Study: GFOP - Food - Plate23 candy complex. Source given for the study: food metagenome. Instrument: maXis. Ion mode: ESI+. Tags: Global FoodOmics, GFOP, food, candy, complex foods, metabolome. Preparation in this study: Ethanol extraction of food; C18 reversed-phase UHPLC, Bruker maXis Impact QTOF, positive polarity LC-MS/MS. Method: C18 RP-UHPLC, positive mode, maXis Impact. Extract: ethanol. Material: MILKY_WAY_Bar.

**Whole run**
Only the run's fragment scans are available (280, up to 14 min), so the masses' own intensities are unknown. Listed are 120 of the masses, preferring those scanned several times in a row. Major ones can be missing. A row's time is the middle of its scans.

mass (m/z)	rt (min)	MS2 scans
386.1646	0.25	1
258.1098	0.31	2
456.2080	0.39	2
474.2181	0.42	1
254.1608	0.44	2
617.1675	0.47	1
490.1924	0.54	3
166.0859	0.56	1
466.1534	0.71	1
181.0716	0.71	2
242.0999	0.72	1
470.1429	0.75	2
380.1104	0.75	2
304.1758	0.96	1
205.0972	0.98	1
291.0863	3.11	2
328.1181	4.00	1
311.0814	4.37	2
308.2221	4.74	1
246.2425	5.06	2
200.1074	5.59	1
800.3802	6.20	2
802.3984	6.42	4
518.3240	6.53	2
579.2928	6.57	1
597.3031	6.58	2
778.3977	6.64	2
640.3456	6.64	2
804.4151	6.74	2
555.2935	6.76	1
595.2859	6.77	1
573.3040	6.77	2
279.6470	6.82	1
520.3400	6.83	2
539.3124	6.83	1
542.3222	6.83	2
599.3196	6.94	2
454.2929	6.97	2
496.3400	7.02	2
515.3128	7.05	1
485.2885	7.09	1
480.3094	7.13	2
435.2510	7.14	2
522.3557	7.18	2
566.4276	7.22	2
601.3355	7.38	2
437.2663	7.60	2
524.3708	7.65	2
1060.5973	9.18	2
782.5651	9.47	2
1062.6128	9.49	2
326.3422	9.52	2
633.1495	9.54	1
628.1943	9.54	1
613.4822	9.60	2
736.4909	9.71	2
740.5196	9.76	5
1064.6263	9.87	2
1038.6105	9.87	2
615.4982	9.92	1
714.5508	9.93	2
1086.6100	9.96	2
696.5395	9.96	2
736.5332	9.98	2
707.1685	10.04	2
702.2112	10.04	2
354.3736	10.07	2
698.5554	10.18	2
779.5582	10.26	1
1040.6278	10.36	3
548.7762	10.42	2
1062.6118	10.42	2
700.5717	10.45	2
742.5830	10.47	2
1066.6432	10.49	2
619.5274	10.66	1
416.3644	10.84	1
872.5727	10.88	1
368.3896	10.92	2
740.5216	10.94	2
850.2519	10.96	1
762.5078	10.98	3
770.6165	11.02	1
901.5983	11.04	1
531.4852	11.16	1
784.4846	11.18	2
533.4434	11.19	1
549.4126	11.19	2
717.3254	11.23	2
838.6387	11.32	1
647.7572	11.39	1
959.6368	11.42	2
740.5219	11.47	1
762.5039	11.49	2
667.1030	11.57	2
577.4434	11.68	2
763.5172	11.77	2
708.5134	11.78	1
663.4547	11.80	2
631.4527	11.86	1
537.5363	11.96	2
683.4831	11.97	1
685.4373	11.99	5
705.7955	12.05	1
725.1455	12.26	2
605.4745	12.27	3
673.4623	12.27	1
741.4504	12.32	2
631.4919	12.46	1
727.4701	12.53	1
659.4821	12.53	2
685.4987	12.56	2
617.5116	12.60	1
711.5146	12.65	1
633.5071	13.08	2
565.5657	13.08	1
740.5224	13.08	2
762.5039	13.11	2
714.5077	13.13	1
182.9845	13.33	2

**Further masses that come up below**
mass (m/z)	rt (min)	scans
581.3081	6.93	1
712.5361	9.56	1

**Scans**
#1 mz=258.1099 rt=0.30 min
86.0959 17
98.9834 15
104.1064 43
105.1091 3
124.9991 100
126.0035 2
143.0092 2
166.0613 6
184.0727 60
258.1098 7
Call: Putatively Glycero-3-phosphocholine (C8H20NO6P, [M+H]+): C[N+](C)(C)CCOP(=O)([O-])OCC(O)CO. (Lipids and lipid-like molecules > Glycerophospholipids).
Peak assignments: 86.0959: C5H12N+ loss of C3H9O6P; 98.9834: H4O4P+ loss of C8H17NO2; 104.1064: C5H14NO+ choline; 124.9991: C2H6O4P+ loss of C6H15NO2; 166.0613: C5H13NO3P+ (*P(=O)([O-])OCC[N+](C)(C)C); 184.0727: C5H15NO4P+ phosphocholine head group; 258.1098: C8H21NO6P+ precursor

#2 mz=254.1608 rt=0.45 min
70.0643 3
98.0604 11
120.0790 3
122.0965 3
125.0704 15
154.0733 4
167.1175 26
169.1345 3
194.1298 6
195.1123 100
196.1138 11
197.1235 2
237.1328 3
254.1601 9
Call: Tentatively Verpacamide A, NC(N)=NCCCC1NC(=O)C2CCCN2C1=O or a related isomer (C11H19N5O2, [M+H]+).
Peak assignments: 98.0604: C5H8NO+ loss of C6H12N4O; 125.0704: C6H9N2O+ loss of C5H11N3O; 167.1175: C9H15N2O+ loss of C2H5N3O; 195.1123: C10H15N2O2+ loss of CH5N3; 254.1601: C11H20N5O2+ precursor

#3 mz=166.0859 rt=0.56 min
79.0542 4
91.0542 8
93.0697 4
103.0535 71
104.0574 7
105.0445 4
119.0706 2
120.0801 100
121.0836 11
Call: [M+H]+, C9H11NO2, NC(Cc1ccccc1)C(=O)O, Phenylalanine [level 2]. Belongs to Carboxylic acids and derivatives.
Peak assignments: 79.0542: C6H7+ (*c1ccccc1); 91.0542: C7H7+ benzyl/tropylium; 93.0697: C7H9+ (*Cc1ccccc1); 103.0535: C8H7+ loss of CH5NO2; 120.0801: C8H10N+ phenylalanine immonium

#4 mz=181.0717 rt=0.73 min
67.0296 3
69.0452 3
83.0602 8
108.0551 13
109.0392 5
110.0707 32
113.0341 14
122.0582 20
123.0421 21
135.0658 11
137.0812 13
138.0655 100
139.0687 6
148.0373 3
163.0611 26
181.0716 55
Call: Putatively Theobromine (C7H8N4O2, [M+H]+): O=c1[nH]c(=O)c2c(ncn2C)n1C.
Peak assignments: 67.0296: C3H3N2+ loss of C4H6N2O2; 69.0452: C3H5N2+ loss of C4H4N2O2; 83.0602: C4H7N2+ loss of C3H2N2O2; 108.0551: C5H6N3+ loss of C2H3NO2; 109.0392: C5H5N2O+ loss of C2H4N2O; 110.0707: C5H8N3+ loss of C2HNO2; 113.0341: C4H5N2O2+ loss of C3H4N2; 122.0582: C5H6N4+•; 123.0421: C5H5N3O+•; 135.0658: C6H7N4+ loss of CH2O2; 137.0812: C6H9N4+ loss of CO2; 138.0655: C6H8N3O+ loss of HNCO; 163.0611: C7H7N4O+ loss of H2O; 181.0716: C7H9N4O2+ precursor

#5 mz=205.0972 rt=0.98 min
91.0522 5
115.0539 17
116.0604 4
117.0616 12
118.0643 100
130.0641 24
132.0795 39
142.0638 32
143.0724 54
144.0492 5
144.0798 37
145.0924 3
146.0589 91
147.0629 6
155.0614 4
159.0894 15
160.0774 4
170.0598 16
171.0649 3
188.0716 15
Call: [M+H]+, C11H12N2O2, NC(Cc1c[nH]c2ccccc12)C(=O)O, Tryptophan [level 2].
Peak assignments: 115.0539: C9H7+ loss of C2H6N2O2; 118.0643: C8H8N+ (*c1c[nH]c2ccccc12); 130.0641: C9H8N+ indolylmethyl (quinolinium); 132.0795: C9H10N+ (*Cc1c[nH]c2ccccc12); 142.0638: C10H8N+ loss of CH5NO2; 143.0724: C10H9N+•; 144.0798: C10H10N+ loss of CH3NO2; 146.0589: C9H8NO+ loss of C2H5NO; 170.0598: C11H8NO+ loss of H2O + NH3

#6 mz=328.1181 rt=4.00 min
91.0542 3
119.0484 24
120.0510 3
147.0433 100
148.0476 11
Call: C18H17NO5, seen as [M+H]+. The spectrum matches N-Coumaroyltyrosine, O=C(O)C(Cc1ccc(O)cc1)N=C(O)C=Cc1ccc(O)cc1 (MSI level 2). Alternative with the same formula: O=C(CCc1ccc(O)cc1)N=C(Cc1ccc(O)cc1)C(=O)O. Class: Organic acids and derivatives / Carboxylic acids and derivatives.
Peak assignments: 91.0542: C7H7+; 119.0484: C8H7O+; 147.0433: C9H7O2+ loss of C9H11NO3

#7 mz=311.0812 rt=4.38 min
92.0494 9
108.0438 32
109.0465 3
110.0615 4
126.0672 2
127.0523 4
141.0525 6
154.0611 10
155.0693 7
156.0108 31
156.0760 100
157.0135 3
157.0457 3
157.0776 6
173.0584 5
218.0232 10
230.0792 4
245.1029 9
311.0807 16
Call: [M+H]+ of C12H14N4O4S, probably Sulfadimethoxine, COc1cc(NS(=O)(=O)c2ccc(N)cc2)nc(OC)n1. Class: Benzene and substituted derivatives.
Peak assignments: 92.0494: C6H6N+ (*c1ccc(N)cc1); 108.0438: C6H6NO+; 154.0611: C6H8N3O2+ (*Nc1cc(OC)nc(OC)n1); 155.0693: C8H11O3+ loss of C4H4N4OS; 156.0108: C6H6NO2S+ (*S(=O)(=O)c1ccc(N)cc1); 156.0760: C6H10N3O2+ (*Nc1cc(OC)nc(OC)n1); 245.1029: C12H13N4O2+ loss of H2O2S; 311.0807: C12H15N4O4S+ precursor
Chance of each structure for C12H14N4O4S [M+H]+: Sulfadimethoxine, COc1cc(NS(=O)(=O)c2ccc(N)cc2)nc(OC)n1: 0.79; sulphamoprine, COc1cc(OC)nc(NS(=O)(=O)c2ccc(N)cc2)n1: 0.09; Sulfadoxine, COc1ncnc(NS(=O)(=O)c2ccc(N)cc2)c1OC: 0.05; none of these: 0.07

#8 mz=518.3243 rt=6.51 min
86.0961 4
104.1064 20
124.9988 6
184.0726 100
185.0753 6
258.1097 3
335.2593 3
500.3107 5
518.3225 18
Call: Fragments are those of a lysophosphatidylcholine. Mass fits LPC 18:3, C26H48NO7P, as [M+H]+. The chain is known only by its carbons and double bonds.
Peak assignments: 86.0961: C5H12N+; 104.1064: C5H14NO+; 124.9988: C2H6O4P+; 184.0726: C5H15NO4P+; 500.3107: C26H47NO6P+ loss of H2O; 518.3225: C26H49NO7P+ precursor

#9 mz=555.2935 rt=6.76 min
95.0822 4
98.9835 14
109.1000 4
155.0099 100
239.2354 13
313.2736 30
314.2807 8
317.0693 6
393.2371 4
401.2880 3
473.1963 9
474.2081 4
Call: Likely the lipid LPI 16:0 (C25H49O12P, [M+H-H2O]+).
Peak assignments: 98.9835: H4O4P+; 155.0099: C3H8O5P+; 239.2354: C16H31O+

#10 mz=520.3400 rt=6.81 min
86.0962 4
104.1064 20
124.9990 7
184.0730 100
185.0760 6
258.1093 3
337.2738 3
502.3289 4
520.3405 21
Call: lysophosphatidylcholine; LPC 18:2; C26H50NO7P; [M+H]+.
Peak assignments: 104.1064: C5H14NO+; 124.9990: C2H6O4P+; 184.0730: C5H15NO4P+; 520.3405: C26H51NO7P+ precursor

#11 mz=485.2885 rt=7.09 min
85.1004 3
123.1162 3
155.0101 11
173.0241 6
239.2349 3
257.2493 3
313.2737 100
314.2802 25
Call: Lipid LPG 16:0 (C22H45O9P, [M+H]+), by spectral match.
Peak assignments: 155.0101: C3H8O5P+; 239.2349: C16H31O+

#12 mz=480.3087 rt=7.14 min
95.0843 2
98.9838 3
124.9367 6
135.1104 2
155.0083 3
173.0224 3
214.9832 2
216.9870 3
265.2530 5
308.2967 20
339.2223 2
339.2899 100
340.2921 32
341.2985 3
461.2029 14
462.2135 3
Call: LPE 18:1, C23H46NO7P, [M+H]+; lysophosphatidylethanolamine by its class-specific fragments.

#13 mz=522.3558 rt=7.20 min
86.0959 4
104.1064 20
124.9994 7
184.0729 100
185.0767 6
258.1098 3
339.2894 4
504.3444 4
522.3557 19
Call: lysophosphatidylcholine; LPC 18:1; C26H52NO7P; [M+H]+.
Peak assignments: 104.1064: C5H14NO+; 124.9994: C2H6O4P+; 184.0729: C5H15NO4P+; 504.3444: C26H51NO6P+ loss of H2O; 522.3557: C26H53NO7P+ precursor

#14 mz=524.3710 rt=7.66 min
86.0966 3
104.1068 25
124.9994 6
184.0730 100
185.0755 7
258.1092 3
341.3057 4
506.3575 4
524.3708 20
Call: [M+H]+ of LPC 18:0, C26H54NO7P (rule-based lipid annotation).
Peak assignments: 104.1068: C5H14NO+; 124.9994: C2H6O4P+; 184.0730: C5H15NO4P+; 506.3575: C26H53NO6P+ loss of H2O; 524.3708: C26H55NO7P+ precursor

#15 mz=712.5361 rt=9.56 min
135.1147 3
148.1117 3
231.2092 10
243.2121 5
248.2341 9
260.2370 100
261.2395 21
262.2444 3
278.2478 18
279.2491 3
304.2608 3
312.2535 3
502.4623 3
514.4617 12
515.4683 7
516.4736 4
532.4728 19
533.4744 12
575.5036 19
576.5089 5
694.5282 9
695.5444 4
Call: A weak lead: HexCer 34:3;O3, C40H73NO9, [M+H]+.
Peak assignments: 231.2092: C17H27+; 260.2370: C18H30N+; 516.4736: C34H62NO2+ loss of C6H12O7; 533.4744: C31H65O6+ loss of C9H9NO3

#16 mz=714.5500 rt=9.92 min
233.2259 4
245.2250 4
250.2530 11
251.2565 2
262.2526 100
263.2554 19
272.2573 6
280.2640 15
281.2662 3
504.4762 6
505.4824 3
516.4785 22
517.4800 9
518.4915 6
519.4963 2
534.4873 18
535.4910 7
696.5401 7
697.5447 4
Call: A weak lead: HexCer 34:2;O3, C40H75NO9, [M+H]+.
Peak assignments: 233.2259: C17H29+; 262.2526: C18H32N+; 272.2573: C16H34NO2+; 504.4762: C33H62NO2+; 518.4915: C34H64NO2+ loss of C6H12O7; 534.4873: C34H64NO3+ loss of C6H12O6; 696.5401: C40H74NO8+ loss of H2O

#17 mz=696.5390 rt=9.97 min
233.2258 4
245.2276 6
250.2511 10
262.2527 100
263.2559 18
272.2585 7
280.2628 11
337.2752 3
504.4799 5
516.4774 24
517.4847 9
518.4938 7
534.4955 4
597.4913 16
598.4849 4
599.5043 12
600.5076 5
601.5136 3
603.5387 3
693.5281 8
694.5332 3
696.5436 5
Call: Appears at about the same time as scan 16, and together they fit one molecule, C40H75NO9, as [M+H]+ there and [M+H-H2O]+ here. Without that clue: A weak lead: HexCer 34:3;O2, C40H73NO8, [M+H]+.
Peak assignments: 250.2511: C17H32N+; 262.2527: C18H32N+; 280.2628: C18H34NO+; 696.5436: C40H74NO8+ precursor

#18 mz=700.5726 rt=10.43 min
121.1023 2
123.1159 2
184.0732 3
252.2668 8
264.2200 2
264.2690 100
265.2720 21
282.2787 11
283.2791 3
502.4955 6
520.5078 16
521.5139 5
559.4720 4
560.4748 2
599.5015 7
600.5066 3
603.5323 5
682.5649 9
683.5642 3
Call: Fragments are those of a hexosylceramide. Mass fits HexCer 18:1;O2/16:0, C40H77NO8, as [M+H]+.
Peak assignments: 252.2668: C17H34N+; 282.2787: C18H36NO+; 502.4955: C34H64NO+ loss of C6H14O7; 520.5078: C34H66NO2+ loss of C6H12O6; 599.5015: C39H67O4+; 603.5323: C39H71O4+

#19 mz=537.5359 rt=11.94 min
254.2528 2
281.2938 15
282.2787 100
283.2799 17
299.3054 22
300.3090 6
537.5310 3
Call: Tentatively N-[2-(hexadecanoylamino)ethyl]hexadecanamide, CCCCCCCCCCCCCCCC(=O)NCCNC(=O)CCCCCCCCCCCCCCC or a related isomer (C34H68N2O2, [M+H]+). Class: Fatty Acyls.
Peak assignments: 281.2938: C18H37N2+; 282.2787: C18H36NO+; 299.3054: C18H39N2O+; 537.5310: C34H69N2O2+ precursor

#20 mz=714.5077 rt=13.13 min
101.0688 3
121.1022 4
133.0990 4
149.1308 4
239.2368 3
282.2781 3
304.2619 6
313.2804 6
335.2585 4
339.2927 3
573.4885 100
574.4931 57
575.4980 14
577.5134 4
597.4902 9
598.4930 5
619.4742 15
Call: phosphatidylethanolamine; PE 34:3; C39H72NO8P; [M+H]+.
Peak assignments: 304.2619: C20H34NO+; 574.4931: C33H69NO4P+ loss of C6H4O4; 598.4930: C35H69NO4P+ loss of C4H4O4

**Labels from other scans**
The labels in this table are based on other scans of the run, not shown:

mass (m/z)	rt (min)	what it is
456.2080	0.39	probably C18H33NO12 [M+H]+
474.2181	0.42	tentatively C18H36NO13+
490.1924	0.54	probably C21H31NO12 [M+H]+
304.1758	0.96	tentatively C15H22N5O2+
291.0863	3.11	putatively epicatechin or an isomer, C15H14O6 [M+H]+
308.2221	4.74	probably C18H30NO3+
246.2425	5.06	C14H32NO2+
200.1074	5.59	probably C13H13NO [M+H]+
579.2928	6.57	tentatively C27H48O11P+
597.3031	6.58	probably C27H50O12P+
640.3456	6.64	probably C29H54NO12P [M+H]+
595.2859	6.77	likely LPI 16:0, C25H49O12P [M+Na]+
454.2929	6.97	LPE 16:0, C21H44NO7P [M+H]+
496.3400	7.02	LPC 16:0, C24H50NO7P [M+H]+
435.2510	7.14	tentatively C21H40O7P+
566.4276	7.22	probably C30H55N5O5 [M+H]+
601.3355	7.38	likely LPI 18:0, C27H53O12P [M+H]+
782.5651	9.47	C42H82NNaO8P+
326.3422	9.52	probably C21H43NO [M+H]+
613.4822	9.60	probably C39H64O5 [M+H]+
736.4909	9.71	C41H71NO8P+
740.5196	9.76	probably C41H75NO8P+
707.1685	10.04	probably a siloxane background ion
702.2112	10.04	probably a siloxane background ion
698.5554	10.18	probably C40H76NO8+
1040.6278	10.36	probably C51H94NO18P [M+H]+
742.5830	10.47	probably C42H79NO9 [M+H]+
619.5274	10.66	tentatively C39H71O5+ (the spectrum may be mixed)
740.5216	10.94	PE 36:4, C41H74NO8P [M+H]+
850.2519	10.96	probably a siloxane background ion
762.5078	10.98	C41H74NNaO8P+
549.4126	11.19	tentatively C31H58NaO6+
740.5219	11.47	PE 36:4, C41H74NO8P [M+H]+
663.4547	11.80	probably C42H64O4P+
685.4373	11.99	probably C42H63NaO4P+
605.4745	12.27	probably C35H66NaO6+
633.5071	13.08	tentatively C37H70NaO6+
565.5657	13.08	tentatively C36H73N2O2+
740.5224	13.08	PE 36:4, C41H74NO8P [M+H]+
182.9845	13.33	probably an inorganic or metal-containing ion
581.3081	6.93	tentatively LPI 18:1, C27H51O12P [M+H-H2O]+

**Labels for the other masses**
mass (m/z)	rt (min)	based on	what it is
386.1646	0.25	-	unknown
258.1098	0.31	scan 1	putatively Glycero-3-phosphocholine, C8H20NO6P [M+H]+
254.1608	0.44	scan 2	tentatively Verpacamide A or an isomer, C11H19N5O2 [M+H]+
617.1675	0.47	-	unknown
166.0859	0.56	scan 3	putatively Phenylalanine, C9H11NO2 [M+H]+
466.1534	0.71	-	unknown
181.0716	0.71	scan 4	putatively Theobromine, C7H8N4O2 [M+H]+
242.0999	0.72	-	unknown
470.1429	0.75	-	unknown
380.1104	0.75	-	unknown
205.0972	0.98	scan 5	putatively Tryptophan, C11H12N2O2 [M+H]+
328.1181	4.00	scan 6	putatively N-Coumaroyltyrosine or an isomer, C18H17NO5 [M+H]+
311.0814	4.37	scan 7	likely Sulfadimethoxine, C12H14N4O4S [M+H]+, often an added standard
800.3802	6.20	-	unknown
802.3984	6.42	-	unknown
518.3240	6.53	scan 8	LPC 18:3, C26H48NO7P [M+H]+
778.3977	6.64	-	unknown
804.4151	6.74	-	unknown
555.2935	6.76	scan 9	likely LPI 16:0, C25H49O12P [M+H-H2O]+
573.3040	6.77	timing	probably [M+H]+ of the molecule that gives 595.2859 (likely LPI 16:0)
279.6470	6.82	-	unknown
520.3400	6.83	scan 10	LPC 18:2, C26H50NO7P [M+H]+
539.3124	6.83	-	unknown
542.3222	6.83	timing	probably [M+Na]+ of the molecule that gives 520.3400 (LPC 18:2)
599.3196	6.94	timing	probably [M+H]+ of the molecule that gives 581.3081 (tentatively LPI 18:1)
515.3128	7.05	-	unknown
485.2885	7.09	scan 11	putatively LPG 16:0, C22H45O9P [M+H]+
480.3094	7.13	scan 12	LPE 18:1, C23H46NO7P [M+H]+
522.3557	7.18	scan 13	LPC 18:1, C26H52NO7P [M+H]+
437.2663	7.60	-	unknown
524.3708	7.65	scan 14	LPC 18:0, C26H54NO7P [M+H]+
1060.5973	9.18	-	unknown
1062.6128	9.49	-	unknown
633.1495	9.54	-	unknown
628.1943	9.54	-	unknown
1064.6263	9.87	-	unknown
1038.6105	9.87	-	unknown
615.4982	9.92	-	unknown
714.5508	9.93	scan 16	tentatively HexCer 34:2;O3, C40H75NO9 [M+H]+
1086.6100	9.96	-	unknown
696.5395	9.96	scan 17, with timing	tentatively HexCer 34:3;O2, C40H73NO8 [M+H]+, though it may just be [M+H-H2O]+ of the molecule that gives 714.5508 (tentatively HexCer 34:2;O3)
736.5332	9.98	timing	probably [M+Na]+ of the molecule that gives 714.5508 (tentatively HexCer 34:2;O3)
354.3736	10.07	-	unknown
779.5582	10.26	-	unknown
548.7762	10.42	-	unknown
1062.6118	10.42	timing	probably [M+Na]+ of the molecule that gives 1040.6278 (C51H94NO18P)
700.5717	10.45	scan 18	HexCer 18:1;O2/16:0, C40H77NO8 [M+H]+
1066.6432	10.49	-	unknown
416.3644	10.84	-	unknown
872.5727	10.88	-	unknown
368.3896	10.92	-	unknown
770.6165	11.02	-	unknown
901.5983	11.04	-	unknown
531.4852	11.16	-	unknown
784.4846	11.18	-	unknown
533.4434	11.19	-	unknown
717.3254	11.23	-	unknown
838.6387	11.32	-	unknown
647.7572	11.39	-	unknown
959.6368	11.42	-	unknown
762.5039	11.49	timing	probably [M+Na]+ of the molecule that gives 740.5219 (PE 36:4)
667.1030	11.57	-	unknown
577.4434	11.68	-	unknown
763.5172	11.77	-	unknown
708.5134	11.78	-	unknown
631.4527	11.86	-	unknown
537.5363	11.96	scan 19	tentatively N-[2-(hexadecanoylamino)ethyl]hexadecanamide or an isomer, C34H68N2O2 [M+H]+, usually a lab contaminant
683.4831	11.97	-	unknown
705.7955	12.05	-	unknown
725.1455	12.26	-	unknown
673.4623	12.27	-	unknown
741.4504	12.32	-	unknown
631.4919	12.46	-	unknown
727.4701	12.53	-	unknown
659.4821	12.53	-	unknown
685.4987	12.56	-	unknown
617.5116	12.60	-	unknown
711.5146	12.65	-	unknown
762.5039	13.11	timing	probably [M+Na]+ of the molecule that gives 740.5224 (PE 36:4)
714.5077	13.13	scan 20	PE 34:3, C39H72NO8P [M+H]+
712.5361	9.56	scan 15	tentatively HexCer 34:3;O3, C40H73NO9 [M+H]+

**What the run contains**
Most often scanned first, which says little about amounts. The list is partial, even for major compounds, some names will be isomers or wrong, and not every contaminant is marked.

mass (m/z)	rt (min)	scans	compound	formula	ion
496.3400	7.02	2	LPC 16:0	C24H50NO7P	[M+H]+
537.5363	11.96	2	tentatively N-[2-(hexadecanoylamino)ethyl]hexadecanamide or an isomer, usually a lab contaminant	C34H68N2O2	[M+H]+
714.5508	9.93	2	tentatively HexCer 34:2;O3	C40H75NO9	[M+H]+
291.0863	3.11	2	putatively epicatechin or an isomer	C15H14O6	[M+H]+
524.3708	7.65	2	LPC 18:0	C26H54NO7P	[M+H]+
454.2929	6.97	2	LPE 16:0	C21H44NO7P	[M+H]+
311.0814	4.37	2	likely Sulfadimethoxine, often an added standard	C12H14N4O4S	[M+H]+
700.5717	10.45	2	HexCer 18:1;O2/16:0	C40H77NO8	[M+H]+
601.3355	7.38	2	likely LPI 18:0	C27H53O12P	[M+H]+
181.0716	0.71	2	putatively Theobromine	C7H8N4O2	[M+H]+
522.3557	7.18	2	LPC 18:1	C26H52NO7P	[M+H]+
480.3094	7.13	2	LPE 18:1	C23H46NO7P	[M+H]+
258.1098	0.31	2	putatively Glycero-3-phosphocholine	C8H20NO6P	[M+H]+
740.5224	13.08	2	PE 36:4	C41H74NO8P	[M+H]+
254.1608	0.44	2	tentatively Verpacamide A or an isomer	C11H19N5O2	[M+H]+
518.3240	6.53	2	LPC 18:3	C26H48NO7P	[M+H]+
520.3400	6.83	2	LPC 18:2	C26H50NO7P	[M+H]+
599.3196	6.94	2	tentatively LPI 18:1	C27H51O12P	probably [M+H]+
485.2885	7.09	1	putatively LPG 16:0	C22H45O9P	[M+H]+
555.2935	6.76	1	likely LPI 16:0	C25H49O12P	[M+H-H2O]+
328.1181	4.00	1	putatively N-Coumaroyltyrosine or an isomer	C18H17NO5	[M+H]+
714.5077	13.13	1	PE 34:3	C39H72NO8P	[M+H]+
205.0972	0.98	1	putatively Tryptophan	C11H12N2O2	[M+H]+
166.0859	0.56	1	putatively Phenylalanine	C9H11NO2	[M+H]+
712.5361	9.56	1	tentatively HexCer 34:3;O3	C40H73NO9	[M+H]+